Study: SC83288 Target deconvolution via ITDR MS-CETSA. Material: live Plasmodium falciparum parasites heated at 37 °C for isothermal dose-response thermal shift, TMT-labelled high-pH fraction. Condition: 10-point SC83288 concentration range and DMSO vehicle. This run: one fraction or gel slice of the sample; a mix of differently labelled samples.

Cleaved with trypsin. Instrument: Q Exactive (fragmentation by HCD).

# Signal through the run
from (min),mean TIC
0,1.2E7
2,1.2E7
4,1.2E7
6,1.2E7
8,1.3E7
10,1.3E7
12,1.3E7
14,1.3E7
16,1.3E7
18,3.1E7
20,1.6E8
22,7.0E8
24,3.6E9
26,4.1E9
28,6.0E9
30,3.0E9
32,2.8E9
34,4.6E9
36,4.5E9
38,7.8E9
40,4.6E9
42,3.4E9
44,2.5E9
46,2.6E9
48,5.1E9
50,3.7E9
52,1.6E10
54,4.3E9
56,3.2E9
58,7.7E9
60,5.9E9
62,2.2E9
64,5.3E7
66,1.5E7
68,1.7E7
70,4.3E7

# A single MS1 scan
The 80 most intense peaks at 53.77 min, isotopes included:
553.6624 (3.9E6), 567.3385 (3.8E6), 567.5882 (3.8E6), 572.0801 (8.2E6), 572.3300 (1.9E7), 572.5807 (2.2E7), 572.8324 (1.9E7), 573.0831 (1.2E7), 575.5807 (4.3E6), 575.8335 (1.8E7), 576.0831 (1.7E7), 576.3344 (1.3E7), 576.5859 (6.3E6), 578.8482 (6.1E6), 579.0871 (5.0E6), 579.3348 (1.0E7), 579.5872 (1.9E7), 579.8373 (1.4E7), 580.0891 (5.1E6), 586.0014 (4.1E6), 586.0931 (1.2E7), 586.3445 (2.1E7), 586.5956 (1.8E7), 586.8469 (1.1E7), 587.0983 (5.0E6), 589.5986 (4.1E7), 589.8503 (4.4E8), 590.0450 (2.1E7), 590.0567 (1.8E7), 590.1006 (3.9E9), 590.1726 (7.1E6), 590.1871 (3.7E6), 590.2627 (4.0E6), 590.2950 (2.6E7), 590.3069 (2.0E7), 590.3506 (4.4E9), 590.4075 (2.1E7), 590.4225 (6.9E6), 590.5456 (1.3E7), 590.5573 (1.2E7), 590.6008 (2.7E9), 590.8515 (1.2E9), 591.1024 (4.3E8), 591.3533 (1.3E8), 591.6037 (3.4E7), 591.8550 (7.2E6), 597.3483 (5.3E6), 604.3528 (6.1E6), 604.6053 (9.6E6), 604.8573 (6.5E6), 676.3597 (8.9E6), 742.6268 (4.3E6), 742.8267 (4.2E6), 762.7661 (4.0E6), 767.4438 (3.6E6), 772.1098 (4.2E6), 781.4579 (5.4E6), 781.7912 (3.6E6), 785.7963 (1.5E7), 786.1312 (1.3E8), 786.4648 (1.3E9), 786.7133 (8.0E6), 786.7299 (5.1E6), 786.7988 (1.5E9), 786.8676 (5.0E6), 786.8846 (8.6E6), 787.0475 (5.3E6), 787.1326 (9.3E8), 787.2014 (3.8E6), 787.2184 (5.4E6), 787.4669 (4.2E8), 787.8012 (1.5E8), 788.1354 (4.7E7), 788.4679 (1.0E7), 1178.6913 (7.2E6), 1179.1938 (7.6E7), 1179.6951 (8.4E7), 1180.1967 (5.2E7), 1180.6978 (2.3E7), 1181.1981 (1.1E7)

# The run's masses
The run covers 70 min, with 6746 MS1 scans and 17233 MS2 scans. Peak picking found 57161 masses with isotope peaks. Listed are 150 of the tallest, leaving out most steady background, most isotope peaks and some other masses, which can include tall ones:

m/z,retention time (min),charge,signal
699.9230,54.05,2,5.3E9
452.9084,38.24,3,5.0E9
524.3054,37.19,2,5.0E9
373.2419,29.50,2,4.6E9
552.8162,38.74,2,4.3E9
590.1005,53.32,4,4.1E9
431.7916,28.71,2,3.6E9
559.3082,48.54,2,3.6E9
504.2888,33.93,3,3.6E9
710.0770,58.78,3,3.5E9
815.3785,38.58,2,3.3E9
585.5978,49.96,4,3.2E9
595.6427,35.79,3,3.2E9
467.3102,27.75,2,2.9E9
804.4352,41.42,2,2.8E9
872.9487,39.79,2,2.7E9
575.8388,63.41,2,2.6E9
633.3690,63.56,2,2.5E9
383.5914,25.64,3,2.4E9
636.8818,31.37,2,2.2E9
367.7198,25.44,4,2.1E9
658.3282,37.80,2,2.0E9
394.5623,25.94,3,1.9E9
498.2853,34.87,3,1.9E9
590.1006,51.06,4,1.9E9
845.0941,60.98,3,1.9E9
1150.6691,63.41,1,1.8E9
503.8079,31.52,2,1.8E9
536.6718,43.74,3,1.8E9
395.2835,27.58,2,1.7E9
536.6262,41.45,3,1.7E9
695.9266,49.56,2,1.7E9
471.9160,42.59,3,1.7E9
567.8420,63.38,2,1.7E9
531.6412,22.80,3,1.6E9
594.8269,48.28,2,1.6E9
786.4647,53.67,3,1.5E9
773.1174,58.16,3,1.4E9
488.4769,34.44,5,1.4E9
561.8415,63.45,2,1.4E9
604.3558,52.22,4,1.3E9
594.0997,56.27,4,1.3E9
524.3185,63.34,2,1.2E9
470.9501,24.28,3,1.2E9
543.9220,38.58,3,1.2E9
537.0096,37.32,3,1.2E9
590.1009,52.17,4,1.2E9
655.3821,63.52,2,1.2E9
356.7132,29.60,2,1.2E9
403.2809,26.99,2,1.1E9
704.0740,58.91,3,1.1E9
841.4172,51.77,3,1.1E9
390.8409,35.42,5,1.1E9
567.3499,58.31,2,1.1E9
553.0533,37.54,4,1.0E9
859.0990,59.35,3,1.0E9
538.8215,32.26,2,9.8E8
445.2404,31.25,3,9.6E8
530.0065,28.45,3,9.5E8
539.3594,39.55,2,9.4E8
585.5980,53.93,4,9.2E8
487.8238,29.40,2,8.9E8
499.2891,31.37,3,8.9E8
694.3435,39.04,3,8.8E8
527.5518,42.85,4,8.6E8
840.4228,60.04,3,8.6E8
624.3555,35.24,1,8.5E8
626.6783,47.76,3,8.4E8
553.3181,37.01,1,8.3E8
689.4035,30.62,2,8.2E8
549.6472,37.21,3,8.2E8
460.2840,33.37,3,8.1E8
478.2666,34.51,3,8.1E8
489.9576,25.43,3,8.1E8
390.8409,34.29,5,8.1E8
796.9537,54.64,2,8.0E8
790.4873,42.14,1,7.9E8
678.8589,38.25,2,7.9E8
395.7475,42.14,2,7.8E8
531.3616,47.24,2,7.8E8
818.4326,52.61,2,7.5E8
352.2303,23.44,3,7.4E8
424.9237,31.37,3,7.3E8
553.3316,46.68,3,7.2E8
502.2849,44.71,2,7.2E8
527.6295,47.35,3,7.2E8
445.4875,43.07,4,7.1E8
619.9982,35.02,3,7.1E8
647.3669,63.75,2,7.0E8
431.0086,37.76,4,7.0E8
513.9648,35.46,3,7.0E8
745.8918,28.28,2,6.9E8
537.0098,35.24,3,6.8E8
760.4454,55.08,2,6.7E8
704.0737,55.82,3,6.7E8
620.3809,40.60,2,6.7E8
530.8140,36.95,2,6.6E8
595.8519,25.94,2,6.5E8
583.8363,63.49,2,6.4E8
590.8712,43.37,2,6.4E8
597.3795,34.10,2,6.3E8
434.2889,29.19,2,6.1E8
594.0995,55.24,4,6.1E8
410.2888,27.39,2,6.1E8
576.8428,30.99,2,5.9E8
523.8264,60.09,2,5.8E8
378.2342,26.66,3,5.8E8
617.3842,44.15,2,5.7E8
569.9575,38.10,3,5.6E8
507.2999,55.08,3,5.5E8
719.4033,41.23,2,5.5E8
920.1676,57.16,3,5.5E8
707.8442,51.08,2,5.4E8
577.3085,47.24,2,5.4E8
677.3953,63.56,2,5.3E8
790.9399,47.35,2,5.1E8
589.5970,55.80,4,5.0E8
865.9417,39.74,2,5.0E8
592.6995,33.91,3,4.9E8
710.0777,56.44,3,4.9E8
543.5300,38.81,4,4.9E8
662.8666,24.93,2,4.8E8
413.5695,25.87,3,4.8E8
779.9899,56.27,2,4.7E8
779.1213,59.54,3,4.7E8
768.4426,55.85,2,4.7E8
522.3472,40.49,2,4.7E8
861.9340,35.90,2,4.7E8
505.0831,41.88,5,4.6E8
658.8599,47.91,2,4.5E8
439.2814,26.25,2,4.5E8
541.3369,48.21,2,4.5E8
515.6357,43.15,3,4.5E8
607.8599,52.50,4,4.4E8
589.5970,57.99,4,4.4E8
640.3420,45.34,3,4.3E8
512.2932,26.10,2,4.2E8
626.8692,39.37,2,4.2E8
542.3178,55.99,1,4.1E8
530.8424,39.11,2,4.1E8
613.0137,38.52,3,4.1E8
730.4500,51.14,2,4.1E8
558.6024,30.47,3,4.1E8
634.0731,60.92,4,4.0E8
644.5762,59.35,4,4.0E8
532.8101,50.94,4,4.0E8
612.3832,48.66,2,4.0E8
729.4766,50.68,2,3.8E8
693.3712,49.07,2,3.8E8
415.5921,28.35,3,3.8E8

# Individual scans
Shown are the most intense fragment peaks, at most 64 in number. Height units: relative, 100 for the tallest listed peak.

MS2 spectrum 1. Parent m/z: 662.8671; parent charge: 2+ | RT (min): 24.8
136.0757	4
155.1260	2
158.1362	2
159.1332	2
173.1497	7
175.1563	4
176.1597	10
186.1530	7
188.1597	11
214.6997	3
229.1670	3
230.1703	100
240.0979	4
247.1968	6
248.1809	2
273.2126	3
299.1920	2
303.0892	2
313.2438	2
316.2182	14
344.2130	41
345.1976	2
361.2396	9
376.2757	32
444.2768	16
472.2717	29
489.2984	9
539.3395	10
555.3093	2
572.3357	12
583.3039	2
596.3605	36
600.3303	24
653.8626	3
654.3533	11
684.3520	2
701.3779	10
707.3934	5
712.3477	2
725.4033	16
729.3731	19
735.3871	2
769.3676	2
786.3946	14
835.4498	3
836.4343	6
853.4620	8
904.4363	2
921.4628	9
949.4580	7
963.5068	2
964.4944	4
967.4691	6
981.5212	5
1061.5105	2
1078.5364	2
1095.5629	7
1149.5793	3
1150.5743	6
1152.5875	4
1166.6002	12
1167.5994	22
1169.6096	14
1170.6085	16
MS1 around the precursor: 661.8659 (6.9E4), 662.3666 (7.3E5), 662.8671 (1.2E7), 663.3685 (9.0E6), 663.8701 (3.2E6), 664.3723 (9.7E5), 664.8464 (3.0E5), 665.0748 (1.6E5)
Candidate: [TMT6plex]-NQQEGYK[TMT6plex]
Probability correct: 0.99
Fragment matches: 136.0757 is imm. Y, 230.1703 is cleaved tag, 316.2182 is a_1, 344.2130 is b_1, 376.2757 is y_1, 444.2768 is a_2, 472.2717 is b_2, 539.3395 is y_2, 572.3357 is a_3, 583.3039 is b_3-NH3, 596.3605 is y_3, 600.3303 is b_3, 653.8626 is p-H2O++, 654.3533 is p-NH3++, 701.3779 is a_4, 707.3934 is y_4-H2O, 712.3477 is b_4-NH3, 725.4033 is y_4, 729.3731 is b_4, 769.3676 is b_5-NH3, 786.3946 is b_5, 835.4498 is y_5-H2O, 836.4343 is y_5-NH3, 853.4620 is y_5, 921.4628 is a_6, 949.4580 is b_6, 963.5068 is y_6-H2O, 964.4944 is y_6-NH3, 981.5212 is y_6

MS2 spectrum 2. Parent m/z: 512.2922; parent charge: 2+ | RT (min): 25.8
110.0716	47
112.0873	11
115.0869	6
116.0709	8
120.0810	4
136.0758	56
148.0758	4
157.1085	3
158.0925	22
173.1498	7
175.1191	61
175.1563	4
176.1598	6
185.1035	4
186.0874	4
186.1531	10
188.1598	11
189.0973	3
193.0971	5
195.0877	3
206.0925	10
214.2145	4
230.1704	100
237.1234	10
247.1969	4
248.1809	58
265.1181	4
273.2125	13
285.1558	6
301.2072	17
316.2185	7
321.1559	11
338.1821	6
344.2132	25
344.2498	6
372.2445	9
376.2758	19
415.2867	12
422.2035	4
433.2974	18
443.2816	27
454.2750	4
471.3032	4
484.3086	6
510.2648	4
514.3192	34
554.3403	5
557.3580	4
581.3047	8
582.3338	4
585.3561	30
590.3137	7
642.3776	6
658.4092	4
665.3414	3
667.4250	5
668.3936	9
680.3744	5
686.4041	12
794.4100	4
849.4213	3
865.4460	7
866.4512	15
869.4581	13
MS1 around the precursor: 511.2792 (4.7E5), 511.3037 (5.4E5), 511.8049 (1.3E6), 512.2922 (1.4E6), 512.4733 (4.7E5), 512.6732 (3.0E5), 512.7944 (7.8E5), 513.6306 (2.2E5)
Candidate: [TMT6plex]-NVAATYR
Probability correct: 0.99
Fragment matches: 112.0873 is imm. R-NH3, 136.0758 is imm. Y, 157.1085 is y_1-H2O, 158.0925 is y_1-NH3, 175.1191 is y_1, 230.1704 is cleaved tag, 316.2185 is a_1, 321.1559 is y_2-NH3, 338.1821 is y_2, 344.2132 is b_1, 415.2867 is a_2, 422.2035 is y_3-NH3, 443.2816 is b_2, 510.2648 is y_4, 514.3192 is b_3, 557.3580 is a_4, 581.3047 is y_5, 585.3561 is b_4, 658.4092 is a_5, 668.3936 is b_5-H2O, 680.3744 is y_6, 686.4041 is b_5

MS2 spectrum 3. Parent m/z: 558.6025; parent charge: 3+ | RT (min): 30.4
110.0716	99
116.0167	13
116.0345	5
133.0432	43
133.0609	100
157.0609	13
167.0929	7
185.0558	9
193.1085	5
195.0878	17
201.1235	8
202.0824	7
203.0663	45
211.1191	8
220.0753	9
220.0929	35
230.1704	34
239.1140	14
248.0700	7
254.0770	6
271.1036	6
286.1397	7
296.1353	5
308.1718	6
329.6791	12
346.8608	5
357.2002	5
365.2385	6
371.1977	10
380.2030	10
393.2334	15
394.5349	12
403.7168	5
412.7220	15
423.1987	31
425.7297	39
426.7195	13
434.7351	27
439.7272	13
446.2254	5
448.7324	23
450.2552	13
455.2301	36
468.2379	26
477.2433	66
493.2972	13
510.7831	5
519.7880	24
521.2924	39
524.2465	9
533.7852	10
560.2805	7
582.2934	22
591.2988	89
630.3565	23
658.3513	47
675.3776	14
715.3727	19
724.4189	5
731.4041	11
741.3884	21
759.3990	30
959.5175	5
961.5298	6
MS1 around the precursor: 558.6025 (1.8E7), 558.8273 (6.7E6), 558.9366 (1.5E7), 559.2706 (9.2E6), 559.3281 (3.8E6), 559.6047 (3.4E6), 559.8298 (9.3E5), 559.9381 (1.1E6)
Candidate: [TMT6plex]-YGAHTHGIDIC[Carbamidomethyl]SN
Probability correct: 0.99
Fragment matches: 110.0716 is imm. H, 116.0345 is y_1-NH3, 133.0432 is imm. C(cam), 133.0609 is y_1, 167.0929 is internal-HG-CO, 195.0878 is internal-HG, 202.0824 is y_2-H2O, 203.0663 is y_2-NH3, 211.1191 is internal-HT-CO, 220.0753 is internal-C[Carbamidomethyl]S-CO, 220.0929 is y_2, 230.1704 is cleaved tag, 239.1140 is internal-HT, 248.0700 is internal-C[Carbamidomethyl]S, 286.1397 is internal-GID, 296.1353 is internal-THG, 308.1718 is internal-HGI, 329.6791 is b_4++, 365.2385 is a_1, 371.1977 is b_5-H2O++, 380.2030 is b_5++, 393.2334 is b_1, 423.1987 is internal-HGID, 439.7272 is b_6-H2O++, 448.7324 is b_6++, 450.2552 is b_2, 468.2379 is b_7-H2O++, 477.2433 is b_7++, 493.2972 is a_3, 521.2924 is b_3, 533.7852 is b_8++, 582.2934 is b_9-H2O++, 591.2988 is b_9++, 630.3565 is a_4, 658.3513 is b_4, 731.4041 is a_5, 741.3884 is b_5-H2O, 759.3990 is b_5

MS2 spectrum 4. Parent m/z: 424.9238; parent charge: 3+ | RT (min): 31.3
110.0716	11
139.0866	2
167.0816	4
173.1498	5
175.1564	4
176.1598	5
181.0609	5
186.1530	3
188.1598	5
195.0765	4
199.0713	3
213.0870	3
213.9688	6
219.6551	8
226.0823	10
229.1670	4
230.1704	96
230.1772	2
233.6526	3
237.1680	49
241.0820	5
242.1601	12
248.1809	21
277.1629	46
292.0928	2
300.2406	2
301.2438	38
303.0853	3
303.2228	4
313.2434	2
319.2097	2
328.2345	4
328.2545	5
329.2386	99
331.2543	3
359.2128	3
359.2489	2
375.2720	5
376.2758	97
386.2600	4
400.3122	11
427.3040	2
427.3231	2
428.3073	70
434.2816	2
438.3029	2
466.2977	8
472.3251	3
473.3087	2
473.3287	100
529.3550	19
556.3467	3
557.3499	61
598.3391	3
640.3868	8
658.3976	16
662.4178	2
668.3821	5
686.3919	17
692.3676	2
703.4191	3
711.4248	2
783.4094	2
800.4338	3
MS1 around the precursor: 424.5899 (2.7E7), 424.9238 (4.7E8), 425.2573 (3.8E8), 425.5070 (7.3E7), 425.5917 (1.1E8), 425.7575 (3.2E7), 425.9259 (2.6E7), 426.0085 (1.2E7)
Candidate: [TMT6plex]-VVEENPK[TMT6plex]
Probability correct: 0.98
Fragment matches: 230.1704 is cleaved tag, 237.1680 is y_2++, 301.2438 is a_1, 329.2386 is b_1, 359.2489 is y_1-NH3, 376.2758 is y_1, 400.3122 is a_2, 428.3073 is b_2, 473.3287 is y_2, 529.3550 is a_3, 557.3499 is b_3, 658.3976 is a_4, 668.3821 is b_4-H2O, 686.3919 is b_4, 783.4094 is b_5-NH3, 800.4338 is b_5

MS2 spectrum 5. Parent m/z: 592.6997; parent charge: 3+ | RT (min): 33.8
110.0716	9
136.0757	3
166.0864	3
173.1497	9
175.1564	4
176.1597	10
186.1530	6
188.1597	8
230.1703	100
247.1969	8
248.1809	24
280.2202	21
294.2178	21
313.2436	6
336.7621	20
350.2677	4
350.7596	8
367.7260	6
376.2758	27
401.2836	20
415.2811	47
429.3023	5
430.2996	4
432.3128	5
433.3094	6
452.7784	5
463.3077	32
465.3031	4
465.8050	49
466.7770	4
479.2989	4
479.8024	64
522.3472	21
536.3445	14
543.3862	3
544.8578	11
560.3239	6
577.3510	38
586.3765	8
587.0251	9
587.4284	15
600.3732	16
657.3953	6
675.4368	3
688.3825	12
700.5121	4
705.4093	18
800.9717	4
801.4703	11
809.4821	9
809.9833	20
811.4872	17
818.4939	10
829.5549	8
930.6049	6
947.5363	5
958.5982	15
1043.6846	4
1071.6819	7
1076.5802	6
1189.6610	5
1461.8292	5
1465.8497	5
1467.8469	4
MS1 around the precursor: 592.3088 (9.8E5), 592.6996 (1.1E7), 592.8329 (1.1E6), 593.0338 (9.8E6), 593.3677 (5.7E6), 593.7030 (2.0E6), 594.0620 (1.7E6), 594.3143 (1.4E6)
Candidate: [TMT6plex]-K[TMT6plex]IEELQNSK[TMT6plex]
Probability correct: 0.99
Fragment matches: 230.1703 is cleaved tag, 294.2178 is b_1++, 350.7596 is b_2++, 376.2758 is y_1, 415.2811 is b_3++, 463.3077 is y_2, 479.8024 is b_4++, 536.3445 is b_5++, 560.3239 is y_3-NH3, 577.3510 is y_3, 587.0251 is p-NH3+++, 587.4284 is b_1, 600.3732 is b_6++, 657.3953 is b_7++, 688.3825 is y_4-NH3, 700.5121 is b_2, 705.4093 is y_4, 801.4703 is y_5-NH3, 818.4939 is y_5, 829.5549 is b_3, 930.6049 is a_4, 947.5363 is y_6, 958.5982 is b_4, 1043.6846 is a_5, 1071.6819 is b_5, 1076.5802 is y_7, 1189.6610 is y_8

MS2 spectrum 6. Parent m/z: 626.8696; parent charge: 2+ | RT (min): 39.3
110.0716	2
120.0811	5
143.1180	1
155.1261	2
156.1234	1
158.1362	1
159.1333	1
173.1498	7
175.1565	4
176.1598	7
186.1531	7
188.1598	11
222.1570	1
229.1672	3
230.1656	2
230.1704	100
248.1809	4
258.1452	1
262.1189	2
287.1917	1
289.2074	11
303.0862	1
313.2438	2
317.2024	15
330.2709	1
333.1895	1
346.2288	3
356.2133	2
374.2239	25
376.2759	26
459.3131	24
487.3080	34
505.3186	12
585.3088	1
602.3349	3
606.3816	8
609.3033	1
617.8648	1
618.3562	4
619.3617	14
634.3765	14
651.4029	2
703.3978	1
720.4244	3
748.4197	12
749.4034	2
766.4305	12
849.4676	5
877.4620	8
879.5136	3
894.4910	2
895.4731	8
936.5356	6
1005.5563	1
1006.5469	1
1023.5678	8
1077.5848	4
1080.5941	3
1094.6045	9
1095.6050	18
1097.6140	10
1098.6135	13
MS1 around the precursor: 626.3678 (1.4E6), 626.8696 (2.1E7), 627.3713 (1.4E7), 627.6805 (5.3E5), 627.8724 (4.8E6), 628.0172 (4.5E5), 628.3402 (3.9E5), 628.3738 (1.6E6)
Candidate: [TMT6plex]-SGLFNEK[TMT6plex]
Probability correct: 0.99
Fragment matches: 120.0811 is imm. F, 230.1704 is cleaved tag, 262.1189 is internal-FN, 289.2074 is a_1, 317.2024 is b_1, 346.2288 is a_2, 356.2133 is b_2-H2O, 374.2239 is b_2, 376.2759 is y_1, 459.3131 is a_3, 487.3080 is b_3, 505.3186 is y_2, 602.3349 is y_3-NH3, 606.3816 is a_4, 617.8648 is p-H2O++, 618.3562 is p-NH3++, 619.3617 is y_3, 634.3765 is b_4, 720.4244 is a_5, 748.4197 is b_5, 749.4034 is y_4-NH3, 766.4305 is y_4, 849.4676 is a_6, 877.4620 is b_6, 879.5136 is y_5, 936.5356 is y_6

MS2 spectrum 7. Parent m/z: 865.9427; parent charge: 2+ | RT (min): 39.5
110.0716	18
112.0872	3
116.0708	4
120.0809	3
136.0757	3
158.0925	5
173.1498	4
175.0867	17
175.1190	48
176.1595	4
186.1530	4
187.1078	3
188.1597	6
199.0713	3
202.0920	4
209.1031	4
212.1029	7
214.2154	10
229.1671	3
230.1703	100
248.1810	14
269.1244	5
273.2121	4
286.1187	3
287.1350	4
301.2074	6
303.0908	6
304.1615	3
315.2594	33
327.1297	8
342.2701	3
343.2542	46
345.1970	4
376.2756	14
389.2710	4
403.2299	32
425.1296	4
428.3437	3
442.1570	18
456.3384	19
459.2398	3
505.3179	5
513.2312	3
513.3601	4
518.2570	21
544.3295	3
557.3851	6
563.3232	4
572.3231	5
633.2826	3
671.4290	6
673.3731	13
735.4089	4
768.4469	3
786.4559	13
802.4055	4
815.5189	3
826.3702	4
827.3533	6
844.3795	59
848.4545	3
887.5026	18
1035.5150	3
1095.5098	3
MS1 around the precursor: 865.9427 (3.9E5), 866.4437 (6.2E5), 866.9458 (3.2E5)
Candidate: [TMT6plex]-ILTNTDPNDDVER
Probability correct: 0.99
Fragment matches: 112.0872 is imm. R-NH3, 158.0925 is y_1-NH3, 175.1190 is y_1, 212.1029 is internal-PN, 230.1703 is cleaved tag, 287.1350 is y_2-NH3, 304.1615 is y_2, 315.2594 is a_1, 327.1297 is internal-DPN, 343.2542 is b_1, 403.2299 is y_3, 428.3437 is a_2, 442.1570 is internal-DPND, 456.3384 is b_2, 518.2570 is y_4, 557.3851 is b_3, 633.2826 is y_5, 671.4290 is b_4, 826.3702 is y_7-H2O, 827.3533 is y_7-NH3, 844.3795 is y_7, 887.5026 is b_6

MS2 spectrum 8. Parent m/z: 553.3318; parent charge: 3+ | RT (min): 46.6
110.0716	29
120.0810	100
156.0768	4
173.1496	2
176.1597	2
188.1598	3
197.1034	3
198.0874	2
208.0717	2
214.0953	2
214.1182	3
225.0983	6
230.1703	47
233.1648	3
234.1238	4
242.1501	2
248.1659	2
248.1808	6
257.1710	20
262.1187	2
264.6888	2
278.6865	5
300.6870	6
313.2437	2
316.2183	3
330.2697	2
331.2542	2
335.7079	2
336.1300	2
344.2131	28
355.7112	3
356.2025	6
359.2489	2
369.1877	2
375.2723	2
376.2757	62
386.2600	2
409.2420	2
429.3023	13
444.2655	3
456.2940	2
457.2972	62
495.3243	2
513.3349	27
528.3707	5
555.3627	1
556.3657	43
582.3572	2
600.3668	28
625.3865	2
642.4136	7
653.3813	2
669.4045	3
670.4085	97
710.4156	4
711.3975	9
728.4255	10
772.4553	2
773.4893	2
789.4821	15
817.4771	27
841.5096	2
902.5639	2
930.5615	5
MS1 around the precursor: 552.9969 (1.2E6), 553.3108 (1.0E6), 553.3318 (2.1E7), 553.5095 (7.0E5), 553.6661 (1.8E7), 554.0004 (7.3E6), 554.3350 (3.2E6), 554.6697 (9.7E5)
Candidate: [TMT6plex]-NLVNFLQSHK[TMT6plex]
Probability correct: 0.99
Fragment matches: 110.0716 is imm. H, 120.0810 is imm. F, 197.1034 is internal-SH-CO, 214.1182 is internal-VN, 225.0983 is internal-SH, 230.1703 is cleaved tag, 234.1238 is internal-NF-CO, 242.1501 is internal-LQ, 257.1710 is y_2++, 262.1187 is internal-NF, 300.6870 is y_3++, 316.2183 is a_1, 344.2131 is b_1, 355.7112 is y_4-H2O++, 356.2025 is y_4-NH3++, 359.2489 is y_1-NH3, 376.2757 is y_1, 429.3023 is a_2, 457.2972 is b_2, 495.3243 is y_2-H2O, 513.3349 is y_2, 528.3707 is a_3, 556.3657 is b_3, 582.3572 is y_3-H2O, 600.3668 is y_3, 642.4136 is a_4, 653.3813 is b_4-NH3, 670.4085 is b_4, 710.4156 is y_4-H2O, 711.3975 is y_4-NH3, 728.4255 is y_4, 789.4821 is a_5, 817.4771 is b_5, 841.5096 is y_5, 902.5639 is a_6, 930.5615 is b_6

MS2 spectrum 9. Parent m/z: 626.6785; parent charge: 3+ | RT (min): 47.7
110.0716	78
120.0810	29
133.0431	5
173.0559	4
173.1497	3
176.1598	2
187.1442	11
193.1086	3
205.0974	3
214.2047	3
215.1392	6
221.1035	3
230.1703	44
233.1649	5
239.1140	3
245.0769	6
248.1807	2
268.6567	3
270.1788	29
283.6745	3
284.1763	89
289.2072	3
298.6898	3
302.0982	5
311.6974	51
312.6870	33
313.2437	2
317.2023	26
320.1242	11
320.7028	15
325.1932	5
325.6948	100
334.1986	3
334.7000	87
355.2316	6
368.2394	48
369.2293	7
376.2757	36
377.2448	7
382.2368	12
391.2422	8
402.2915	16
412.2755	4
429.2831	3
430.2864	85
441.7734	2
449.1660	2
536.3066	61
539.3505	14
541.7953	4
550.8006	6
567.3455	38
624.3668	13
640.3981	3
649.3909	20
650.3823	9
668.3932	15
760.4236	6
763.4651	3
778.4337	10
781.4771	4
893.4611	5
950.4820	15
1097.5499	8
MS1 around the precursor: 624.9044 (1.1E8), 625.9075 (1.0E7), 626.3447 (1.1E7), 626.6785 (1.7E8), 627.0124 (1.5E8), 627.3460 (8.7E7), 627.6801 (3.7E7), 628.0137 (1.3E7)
Candidate: [TMT6plex]-SLHTLFGDELC[Carbamidomethyl]K[TMT6plex]
Probability correct: 0.99
Fragment matches: 110.0716 is imm. H, 120.0810 is imm. F, 133.0431 is imm. C(cam), 173.0559 is internal-GD, 187.1442 is internal-TL-CO, 205.0974 is internal-FG, 215.1392 is internal-TL, 221.1035 is internal-HT-H2O, 230.1703 is cleaved tag, 239.1140 is internal-HT, 245.0769 is internal-DE, 268.6567 is y_2++, 284.1763 is b_3++, 289.2072 is a_1, 302.0982 is internal-GDE, 317.2023 is b_1, 320.1242 is internal-FGD, 325.6948 is b_4-H2O++, 334.7000 is b_4++, 376.2757 is y_1, 382.2368 is b_5-H2O++, 391.2422 is b_5++, 402.2915 is a_2, 412.2755 is b_2-H2O, 430.2864 is b_2, 449.1660 is internal-FGDE, 536.3066 is y_2, 539.3505 is a_3, 541.7953 is b_8-H2O++, 550.8006 is b_8++, 567.3455 is b_3, 640.3981 is a_4, 649.3909 is y_3, 650.3823 is b_4-H2O, 668.3932 is b_4, 760.4236 is y_4-H2O, 763.4651 is b_5-H2O, 778.4337 is y_4, 781.4771 is b_5, 893.4611 is y_5, 950.4820 is y_6, 1097.5499 is y_7

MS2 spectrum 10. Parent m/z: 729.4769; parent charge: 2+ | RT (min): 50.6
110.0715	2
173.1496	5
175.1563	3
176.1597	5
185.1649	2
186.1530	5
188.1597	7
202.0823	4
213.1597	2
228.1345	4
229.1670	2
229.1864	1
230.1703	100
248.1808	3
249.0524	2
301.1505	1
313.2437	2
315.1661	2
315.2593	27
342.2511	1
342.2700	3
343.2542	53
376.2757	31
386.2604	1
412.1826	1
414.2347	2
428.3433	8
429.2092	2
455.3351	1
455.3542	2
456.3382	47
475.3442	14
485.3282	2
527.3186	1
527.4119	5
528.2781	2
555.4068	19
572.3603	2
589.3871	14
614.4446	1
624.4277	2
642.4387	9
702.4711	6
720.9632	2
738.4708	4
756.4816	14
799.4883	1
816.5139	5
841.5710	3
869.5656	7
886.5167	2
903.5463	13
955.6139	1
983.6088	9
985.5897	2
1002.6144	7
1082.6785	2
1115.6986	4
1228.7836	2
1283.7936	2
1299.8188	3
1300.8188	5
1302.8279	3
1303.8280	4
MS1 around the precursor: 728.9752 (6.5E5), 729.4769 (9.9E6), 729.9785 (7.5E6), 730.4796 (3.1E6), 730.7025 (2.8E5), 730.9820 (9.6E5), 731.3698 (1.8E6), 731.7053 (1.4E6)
Candidate: [TMT6plex]-LLVSNLNVK[TMT6plex]
Probability correct: 0.99
Fragment matches: 185.1649 is internal-LV-CO, 202.0823 is internal-SN, 213.1597 is internal-LV, 228.1345 is internal-NL, 230.1703 is cleaved tag, 301.1505 is internal-VSN, 315.1661 is internal-SNL, 315.2593 is a_1, 343.2542 is b_1, 376.2757 is y_1, 414.2347 is internal-LVSN, 428.3433 is a_2, 429.2092 is internal-SNLN, 456.3382 is b_2, 475.3442 is y_2, 527.4119 is a_3, 555.4068 is b_3, 572.3603 is y_3-NH3, 589.3871 is y_3, 614.4446 is a_4, 624.4277 is b_4-H2O, 642.4387 is b_4, 702.4711 is y_4, 720.9632 is p-NH3++, 738.4708 is b_5-H2O, 756.4816 is b_5, 799.4883 is y_5-NH3, 816.5139 is y_5, 841.5710 is a_6, 869.5656 is b_6, 886.5167 is y_6-NH3, 903.5463 is y_6, 955.6139 is a_7, 983.6088 is b_7, 985.5897 is y_7-NH3, 1002.6144 is y_7, 1082.6785 is b_8, 1115.6986 is y_8

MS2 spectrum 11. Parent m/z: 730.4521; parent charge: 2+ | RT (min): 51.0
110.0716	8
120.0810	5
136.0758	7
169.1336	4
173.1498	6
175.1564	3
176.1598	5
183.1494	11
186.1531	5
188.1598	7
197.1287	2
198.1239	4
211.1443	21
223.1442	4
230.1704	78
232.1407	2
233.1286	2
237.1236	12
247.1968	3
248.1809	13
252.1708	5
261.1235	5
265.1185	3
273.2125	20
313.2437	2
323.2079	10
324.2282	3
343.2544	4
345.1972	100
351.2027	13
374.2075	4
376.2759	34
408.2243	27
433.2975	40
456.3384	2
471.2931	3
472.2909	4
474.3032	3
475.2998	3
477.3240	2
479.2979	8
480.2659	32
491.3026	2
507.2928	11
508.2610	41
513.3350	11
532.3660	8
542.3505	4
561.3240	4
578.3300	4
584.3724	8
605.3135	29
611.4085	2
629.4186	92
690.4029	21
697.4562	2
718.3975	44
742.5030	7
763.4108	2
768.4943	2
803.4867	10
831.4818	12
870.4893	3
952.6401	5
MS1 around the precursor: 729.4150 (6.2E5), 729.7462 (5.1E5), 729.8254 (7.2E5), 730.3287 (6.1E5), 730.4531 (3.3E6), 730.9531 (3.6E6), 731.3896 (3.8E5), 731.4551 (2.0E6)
Candidate: [TMT6plex]-DYPLIPVGK[TMT6plex]
Probability correct: 0.99
Fragment matches: 136.0758 is imm. Y, 169.1336 is internal-PV-CO, 183.1494 is internal-PL-CO, 197.1287 is internal-PV, 211.1443 is internal-PL, 230.1704 is cleaved tag, 233.1286 is internal-YP-CO, 261.1235 is internal-YP, 324.2282 is internal-PLI, 345.1972 is b_1, 374.2075 is internal-YPL, 376.2759 is y_1, 433.2975 is y_2, 480.2659 is a_2, 508.2610 is b_2, 532.3660 is y_3, 605.3135 is b_3, 611.4085 is y_4-H2O, 629.4186 is y_4, 690.4029 is a_4, 718.3975 is b_4, 742.5030 is y_5, 803.4867 is a_5, 831.4818 is b_5, 952.6401 is y_7

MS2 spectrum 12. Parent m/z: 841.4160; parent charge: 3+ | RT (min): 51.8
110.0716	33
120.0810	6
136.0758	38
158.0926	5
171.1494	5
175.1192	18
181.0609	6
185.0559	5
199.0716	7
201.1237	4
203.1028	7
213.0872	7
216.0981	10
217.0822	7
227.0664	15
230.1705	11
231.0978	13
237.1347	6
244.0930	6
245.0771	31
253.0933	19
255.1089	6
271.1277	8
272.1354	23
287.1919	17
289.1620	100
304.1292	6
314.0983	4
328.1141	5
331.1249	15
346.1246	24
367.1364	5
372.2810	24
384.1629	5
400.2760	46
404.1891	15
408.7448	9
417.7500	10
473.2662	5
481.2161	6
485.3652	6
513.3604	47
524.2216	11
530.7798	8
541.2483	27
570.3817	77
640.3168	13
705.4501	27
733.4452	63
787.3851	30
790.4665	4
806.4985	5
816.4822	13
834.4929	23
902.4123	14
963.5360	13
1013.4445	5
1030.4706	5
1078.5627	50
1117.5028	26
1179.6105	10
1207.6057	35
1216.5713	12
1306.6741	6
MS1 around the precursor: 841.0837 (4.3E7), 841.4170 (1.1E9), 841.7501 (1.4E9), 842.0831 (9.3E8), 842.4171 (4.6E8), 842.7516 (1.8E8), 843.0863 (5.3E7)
Candidate: [TMT6plex]-GILGYTEDEVVSQDFVHDNR
Probability correct: 0.99
Fragment matches: 110.0716 is imm. H, 120.0810 is imm. F, 136.0758 is imm. Y, 158.0926 is y_1-NH3, 175.1192 is y_1, 203.1028 is internal-TE-CO, 213.0872 is internal-TE-H2O, 216.0981 is internal-SQ, 217.0822 is internal-ED-CO, 227.0664 is internal-ED-H2O, 230.1705 is cleaved tag, 231.0978 is internal-TE, 237.1347 is internal-VH, 244.0930 is internal-QD, 245.0771 is internal-ED, 253.0933 is internal-HD, 271.1277 is y_4++, 272.1354 is y_2-NH3, 287.1919 is b_1, 289.1620 is y_2, 328.1141 is internal-TED-H2O, 331.1249 is internal-SQD, 346.1246 is internal-TED, 367.1364 is internal-HDN, 372.2810 is a_2, 400.2760 is b_2, 404.1891 is y_3, 485.3652 is a_3, 513.3604 is b_3, 524.2216 is y_4-NH3, 541.2483 is y_4, 570.3817 is b_4, 640.3168 is y_5, 705.4501 is a_5, 733.4452 is b_5, 787.3851 is y_6, 806.4985 is a_6, 816.4822 is b_6-H2O, 834.4929 is b_6, 902.4123 is y_7, 963.5360 is b_7, 1013.4445 is y_8-NH3, 1030.4706 is y_8, 1078.5627 is b_8, 1117.5028 is y_9, 1179.6105 is a_9, 1207.6057 is b_9, 1216.5713 is y_10, 1306.6741 is b_10

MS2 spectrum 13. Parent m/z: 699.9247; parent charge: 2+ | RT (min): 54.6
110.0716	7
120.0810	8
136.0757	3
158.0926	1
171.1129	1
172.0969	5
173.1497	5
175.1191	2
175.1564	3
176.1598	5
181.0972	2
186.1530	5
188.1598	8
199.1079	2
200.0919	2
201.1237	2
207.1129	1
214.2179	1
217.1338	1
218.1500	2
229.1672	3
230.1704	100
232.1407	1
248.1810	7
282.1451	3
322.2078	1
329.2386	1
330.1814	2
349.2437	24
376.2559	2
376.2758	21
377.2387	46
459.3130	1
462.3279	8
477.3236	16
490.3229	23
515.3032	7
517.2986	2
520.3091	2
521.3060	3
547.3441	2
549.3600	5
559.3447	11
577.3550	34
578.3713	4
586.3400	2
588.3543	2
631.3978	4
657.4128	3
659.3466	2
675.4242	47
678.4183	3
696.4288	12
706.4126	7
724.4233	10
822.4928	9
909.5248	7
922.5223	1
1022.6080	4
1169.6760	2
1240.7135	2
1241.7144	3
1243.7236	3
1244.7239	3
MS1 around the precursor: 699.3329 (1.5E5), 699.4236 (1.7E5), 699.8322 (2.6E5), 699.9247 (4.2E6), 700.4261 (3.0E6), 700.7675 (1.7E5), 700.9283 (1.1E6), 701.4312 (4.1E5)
Candidate: [TMT6plex]-FLSFPTTK[TMT6plex]
Probability correct: 0.99
Fragment matches: 120.0810 is imm. F, 171.1129 is internal-PT-CO, 181.0972 is internal-PT-H2O, 199.1079 is internal-PT, 201.1237 is internal-LS, 230.1704 is cleaved tag, 349.2437 is a_1, 376.2758 is y_1, 377.2387 is b_1, 459.3130 is y_2-H2O, 462.3279 is a_2, 477.3236 is y_2, 490.3229 is b_2, 549.3600 is a_3, 559.3447 is b_3-H2O, 577.3550 is b_3, 578.3713 is y_3, 657.4128 is y_4-H2O, 675.4242 is y_4, 696.4288 is a_4, 706.4126 is b_4-H2O, 724.4233 is b_4, 822.4928 is y_5, 909.5248 is y_6, 922.5223 is b_6, 1022.6080 is y_7

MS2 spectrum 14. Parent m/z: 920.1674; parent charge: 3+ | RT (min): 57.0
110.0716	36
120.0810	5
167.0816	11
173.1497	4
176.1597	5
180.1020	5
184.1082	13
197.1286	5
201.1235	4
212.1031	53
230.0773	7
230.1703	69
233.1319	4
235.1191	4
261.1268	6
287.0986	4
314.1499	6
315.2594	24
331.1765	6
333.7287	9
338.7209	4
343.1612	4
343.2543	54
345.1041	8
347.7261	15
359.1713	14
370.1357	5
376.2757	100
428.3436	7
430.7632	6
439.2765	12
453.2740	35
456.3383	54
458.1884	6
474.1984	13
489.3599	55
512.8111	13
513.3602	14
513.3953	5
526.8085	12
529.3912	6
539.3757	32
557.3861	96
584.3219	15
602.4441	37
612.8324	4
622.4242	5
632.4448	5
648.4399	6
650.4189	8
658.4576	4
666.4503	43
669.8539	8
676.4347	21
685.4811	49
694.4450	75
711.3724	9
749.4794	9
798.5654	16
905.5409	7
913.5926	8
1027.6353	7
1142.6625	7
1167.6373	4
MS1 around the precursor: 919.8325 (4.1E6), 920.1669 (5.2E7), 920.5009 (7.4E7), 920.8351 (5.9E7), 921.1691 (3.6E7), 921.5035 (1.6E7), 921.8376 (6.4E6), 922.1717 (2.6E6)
Candidate: [TMT6plex]-IITHPNFN[Deamidated]GNTLDNDIM[Oxidation]LIK[TMT6plex]
Probability correct: 0.99
Fragment matches: 110.0716 is imm. H, 120.0810 is imm. F, 184.1082 is internal-PN-CO, 212.1031 is internal-PN, 230.0773 is internal-DN, 230.1703 is cleaved tag, 233.1319 is internal-IM[Oxidation]-CO, 235.1191 is internal-HP, 261.1268 is internal-IM[Oxidation], 287.0986 is internal-N[Deamidated]GN, 315.2594 is a_1, 338.7209 is b_4-H2O++, 343.1612 is internal-LDN, 343.2543 is b_1, 345.1041 is internal-DND, 347.7261 is b_4++, 359.1713 is internal-PNF, 376.2757 is y_1, 428.3436 is a_2, 453.2740 is b_6++, 456.3383 is b_2, 458.1884 is internal-LDND, 474.1984 is internal-PNFN[Deamidated], 489.3599 is y_2, 526.8085 is b_7++, 529.3912 is a_3, 539.3757 is b_3-H2O, 557.3861 is b_3, 584.3219 is b_8++, 602.4441 is y_3, 612.8324 is b_9++, 666.4503 is a_4, 669.8539 is b_10++, 676.4347 is b_4-H2O, 685.4811 is y_4-CH4SO, 694.4450 is b_4, 711.3724 is b_11-H2O++, 749.4794 is y_4, 798.5654 is y_5-CH4SO, 905.5409 is b_6, 913.5926 is y_6-CH4SO, 1027.6353 is y_7-CH4SO, 1142.6625 is y_8-CH4SO, 1167.6373 is b_8

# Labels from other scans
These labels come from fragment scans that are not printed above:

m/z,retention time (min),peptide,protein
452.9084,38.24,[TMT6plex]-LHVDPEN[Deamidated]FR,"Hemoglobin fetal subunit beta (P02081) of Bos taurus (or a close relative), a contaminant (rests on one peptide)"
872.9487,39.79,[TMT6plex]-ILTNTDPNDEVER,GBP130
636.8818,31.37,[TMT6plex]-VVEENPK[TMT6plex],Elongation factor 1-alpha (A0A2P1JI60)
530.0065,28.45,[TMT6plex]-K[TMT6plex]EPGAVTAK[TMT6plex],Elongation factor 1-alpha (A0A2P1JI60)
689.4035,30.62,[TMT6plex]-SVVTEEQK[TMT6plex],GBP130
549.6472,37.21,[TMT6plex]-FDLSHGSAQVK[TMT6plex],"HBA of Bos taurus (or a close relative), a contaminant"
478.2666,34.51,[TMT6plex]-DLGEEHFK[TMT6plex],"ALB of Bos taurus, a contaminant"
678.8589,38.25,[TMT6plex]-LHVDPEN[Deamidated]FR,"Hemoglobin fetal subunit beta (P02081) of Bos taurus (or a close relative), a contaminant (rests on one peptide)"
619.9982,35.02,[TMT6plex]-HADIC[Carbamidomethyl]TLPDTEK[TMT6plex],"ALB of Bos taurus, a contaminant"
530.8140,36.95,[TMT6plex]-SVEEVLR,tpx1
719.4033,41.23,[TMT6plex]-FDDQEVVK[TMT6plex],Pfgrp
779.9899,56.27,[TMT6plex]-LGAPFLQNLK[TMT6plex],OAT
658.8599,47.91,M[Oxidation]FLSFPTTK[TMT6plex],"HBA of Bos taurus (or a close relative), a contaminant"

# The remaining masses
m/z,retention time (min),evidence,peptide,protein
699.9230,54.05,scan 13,[TMT6plex]-FLSFPTTK[TMT6plex],"HBA of Bos taurus (or a close relative), a contaminant"
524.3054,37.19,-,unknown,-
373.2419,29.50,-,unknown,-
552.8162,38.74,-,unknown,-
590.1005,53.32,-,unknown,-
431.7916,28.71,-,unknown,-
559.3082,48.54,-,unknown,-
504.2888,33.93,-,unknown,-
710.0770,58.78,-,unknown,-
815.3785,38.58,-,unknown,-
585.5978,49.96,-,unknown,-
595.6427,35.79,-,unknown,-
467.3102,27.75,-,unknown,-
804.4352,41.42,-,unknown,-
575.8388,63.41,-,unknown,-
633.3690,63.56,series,"probably an ethoxylated polymer, one of a series with steps of C2H4O",-
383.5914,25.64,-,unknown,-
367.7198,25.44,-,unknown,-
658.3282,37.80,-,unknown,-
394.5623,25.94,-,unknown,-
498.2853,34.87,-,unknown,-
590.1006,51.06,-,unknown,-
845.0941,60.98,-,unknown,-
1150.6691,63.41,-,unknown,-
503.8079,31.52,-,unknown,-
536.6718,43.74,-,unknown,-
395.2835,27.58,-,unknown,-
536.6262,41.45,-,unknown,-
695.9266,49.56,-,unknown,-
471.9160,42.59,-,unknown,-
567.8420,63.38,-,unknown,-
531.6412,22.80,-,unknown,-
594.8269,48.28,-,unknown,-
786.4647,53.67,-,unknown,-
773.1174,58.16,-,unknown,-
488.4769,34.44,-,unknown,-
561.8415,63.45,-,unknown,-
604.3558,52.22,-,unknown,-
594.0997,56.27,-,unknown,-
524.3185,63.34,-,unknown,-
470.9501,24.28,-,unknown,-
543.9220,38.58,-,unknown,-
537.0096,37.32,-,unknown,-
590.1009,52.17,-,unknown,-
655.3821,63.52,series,"probably an ethoxylated polymer, one of a series with steps of C2H4O",-
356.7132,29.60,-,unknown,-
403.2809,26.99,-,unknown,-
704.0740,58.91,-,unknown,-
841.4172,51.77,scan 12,[TMT6plex]-GILGYTEDEVVSQDFVHDNR,Glyceraldehyde-3-phosphate dehydrogenase (Q8T6B1)
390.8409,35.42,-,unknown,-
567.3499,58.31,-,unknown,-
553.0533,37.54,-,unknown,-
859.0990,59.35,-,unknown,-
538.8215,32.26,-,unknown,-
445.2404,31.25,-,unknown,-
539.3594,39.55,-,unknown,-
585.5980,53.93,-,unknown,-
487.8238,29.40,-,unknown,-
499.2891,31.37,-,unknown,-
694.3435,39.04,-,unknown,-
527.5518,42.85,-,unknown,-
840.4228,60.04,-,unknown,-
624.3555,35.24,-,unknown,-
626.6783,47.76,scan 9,[TMT6plex]-SLHTLFGDELC[Carbamidomethyl]K[TMT6plex],"ALB of Bos taurus, a contaminant"
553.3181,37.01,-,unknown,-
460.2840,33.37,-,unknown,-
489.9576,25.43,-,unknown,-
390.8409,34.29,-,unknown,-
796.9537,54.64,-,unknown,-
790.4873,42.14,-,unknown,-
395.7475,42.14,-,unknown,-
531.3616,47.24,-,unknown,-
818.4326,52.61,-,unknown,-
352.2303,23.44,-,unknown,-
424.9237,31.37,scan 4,[TMT6plex]-VVEENPK[TMT6plex],Elongation factor 1-alpha (A0A2P1JI60)
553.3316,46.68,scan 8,[TMT6plex]-NLVNFLQSHK[TMT6plex],MSP9
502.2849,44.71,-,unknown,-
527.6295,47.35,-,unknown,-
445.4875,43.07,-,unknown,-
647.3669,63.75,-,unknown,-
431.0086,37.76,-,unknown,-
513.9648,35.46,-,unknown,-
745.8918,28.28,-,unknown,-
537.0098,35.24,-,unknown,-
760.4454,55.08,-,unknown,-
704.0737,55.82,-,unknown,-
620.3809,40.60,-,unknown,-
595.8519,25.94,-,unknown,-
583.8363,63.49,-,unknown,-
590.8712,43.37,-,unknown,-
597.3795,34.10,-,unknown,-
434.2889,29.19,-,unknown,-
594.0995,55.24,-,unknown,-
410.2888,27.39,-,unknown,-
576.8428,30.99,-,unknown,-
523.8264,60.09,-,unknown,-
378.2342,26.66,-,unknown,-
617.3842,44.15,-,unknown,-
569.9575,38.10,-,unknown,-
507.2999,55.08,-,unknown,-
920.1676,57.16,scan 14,[TMT6plex]-IITHPNFN[Deamidated]GNTLDNDIM[Oxidation]LIK[TMT6plex],"Trypsin (P00761) of Sus scrofa, a contaminant"
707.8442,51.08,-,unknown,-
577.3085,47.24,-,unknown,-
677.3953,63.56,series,"probably an ethoxylated polymer, one of a series with steps of C2H4O",-
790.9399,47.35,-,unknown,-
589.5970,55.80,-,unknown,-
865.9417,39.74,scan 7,[TMT6plex]-ILTNTDPNDDVER,GBP130
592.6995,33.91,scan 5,[TMT6plex]-K[TMT6plex]IEELQNSK[TMT6plex],Merozoite surface protein 7 (C5HWN1)
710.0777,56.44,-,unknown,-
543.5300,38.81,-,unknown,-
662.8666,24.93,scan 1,[TMT6plex]-NQQEGYK[TMT6plex],Elongation factor 2 (Q9NDT2)
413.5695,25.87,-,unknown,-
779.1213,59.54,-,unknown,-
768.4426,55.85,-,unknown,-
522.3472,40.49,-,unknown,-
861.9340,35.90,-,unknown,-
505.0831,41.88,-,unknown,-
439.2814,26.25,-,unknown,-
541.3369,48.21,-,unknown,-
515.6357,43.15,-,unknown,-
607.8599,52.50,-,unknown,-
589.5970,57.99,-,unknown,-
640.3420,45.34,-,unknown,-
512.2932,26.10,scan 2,[TMT6plex]-NVAATYR,14-3-3I
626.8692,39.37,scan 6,[TMT6plex]-SGLFNEK[TMT6plex],PF10_0343
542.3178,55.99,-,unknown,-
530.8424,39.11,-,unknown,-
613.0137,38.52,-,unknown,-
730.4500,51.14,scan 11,[TMT6plex]-DYPLIPVGK[TMT6plex],"CAT of Bos taurus, a contaminant"
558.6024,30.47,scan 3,[TMT6plex]-YGAHTHGIDIC[Carbamidomethyl]SN,PMT
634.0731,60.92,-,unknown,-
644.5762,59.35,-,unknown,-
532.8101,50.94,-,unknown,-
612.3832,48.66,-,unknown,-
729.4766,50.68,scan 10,[TMT6plex]-LLVSNLNVK[TMT6plex],L-dopachrome isomerase (Q6Q3H7)
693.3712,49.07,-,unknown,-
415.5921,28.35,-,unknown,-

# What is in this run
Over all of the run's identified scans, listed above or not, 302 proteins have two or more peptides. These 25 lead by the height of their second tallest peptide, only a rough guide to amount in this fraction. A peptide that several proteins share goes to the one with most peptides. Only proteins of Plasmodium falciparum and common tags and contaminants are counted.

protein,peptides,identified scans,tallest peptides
Elongation factor 1-alpha (A0A2P1JI60),10,16,2.2E9 9.5E8 8.5E7
"Hemoglobin subunit alpha (HBA, P01966, Bos taurus), a common contaminant",14,35,5.3E9 8.2E8 4.5E8
"Glycophorin-binding protein 130 (GBP130, Q8I6U8)",12,24,2.7E9 8.2E8 5.0E8
"Albumin (ALB, P02769, Bos taurus), a common contaminant",32,44,8.4E8 8.1E8 7.1E8
Glyceraldehyde-3-phosphate dehydrogenase (Q8T6B1),17,31,1.1E9 3.7E8 3.4E8
"Merozoite surface protein 9 (MSP9, Q8I5D2)",10,14,7.2E8 3.2E8 7.3E7
"S-antigen protein (PF10_0343, Q03400)",9,20,4.2E8 3.1E8 2.1E7
"2-Cys peroxiredoxin (tpx1, Q9N699)",4,5,6.6E8 2.5E8 8.0E5
"Phosphoethanolamine N-methyltransferase (PMT, Q8IDQ9)",9,16,4.1E8 2.4E8 1.8E8
"Serine hydroxymethyltransferase (SHMT, Q8I566)",8,12,2.1E8 1.9E8 1.8E8
"Endoplasmic reticulum chaperone BIP (Pfgrp, Q07615)",6,12,5.5E8 1.9E8 7.4E7
"S-adenosylmethionine synthase (MAT, Q9GN14)",6,10,3.3E8 1.6E8 1.5E8
"Keratin, type I cytoskeletal 10 (KRT10, P13645, Homo sapiens), a common contaminant",6,9,1.9E8 1.5E8 1.2E8
Elongation factor 2 (Q9NDT2),12,16,4.8E8 9.4E7 1.7E7
"Serine-repeat antigen protein 5 (SERA5, Q9TY95)",17,21,9.8E7 8.8E7 5.5E7
"Actin-1 (ACT1, Q8I4X0)",6,7,1.1E8 7.3E7 2.8E7
"Catalase (CAT, P00432, Bos taurus), a common contaminant",4,5,4.1E8 7.1E7 2.4E7
"Protease 1 (P15636, Achromobacter lyticus), a common contaminant",19,43,1.8E8 6.9E7 5.3E7
"asparagine--tRNA ligase (PF3D7_0211800, O96198)",4,5,2.2E8 5.9E7 3.9E6
"Heat shock protein hsp70 homologue Pfhsp70-3 (pfhsp70-3, Q9GUX1)",6,7,1.4E8 5.1E7 2.3E7
"Glucose-6-phosphate isomerase (GGI.R1, P18240)",3,5,7.1E7 5.0E7 2.0E6
"Endoplasmin, putative (PF3D7_1222300, Q8I0V4)",4,5,1.3E8 4.6E7 3.2E6
"protein-serine/threonine phosphatase (PF3D7_1138500, Q8IHY0)",3,4,8.7E7 4.6E7 1.9E6
"Glideosome-associated connector (PF3D7_1361800, A0A5K1K8J3)",12,16,6.6E7 4.3E7 1.2E7
Tubulin beta chain (P14140) (or a close relative),3,5,7.5E7 4.3E7 1.6E6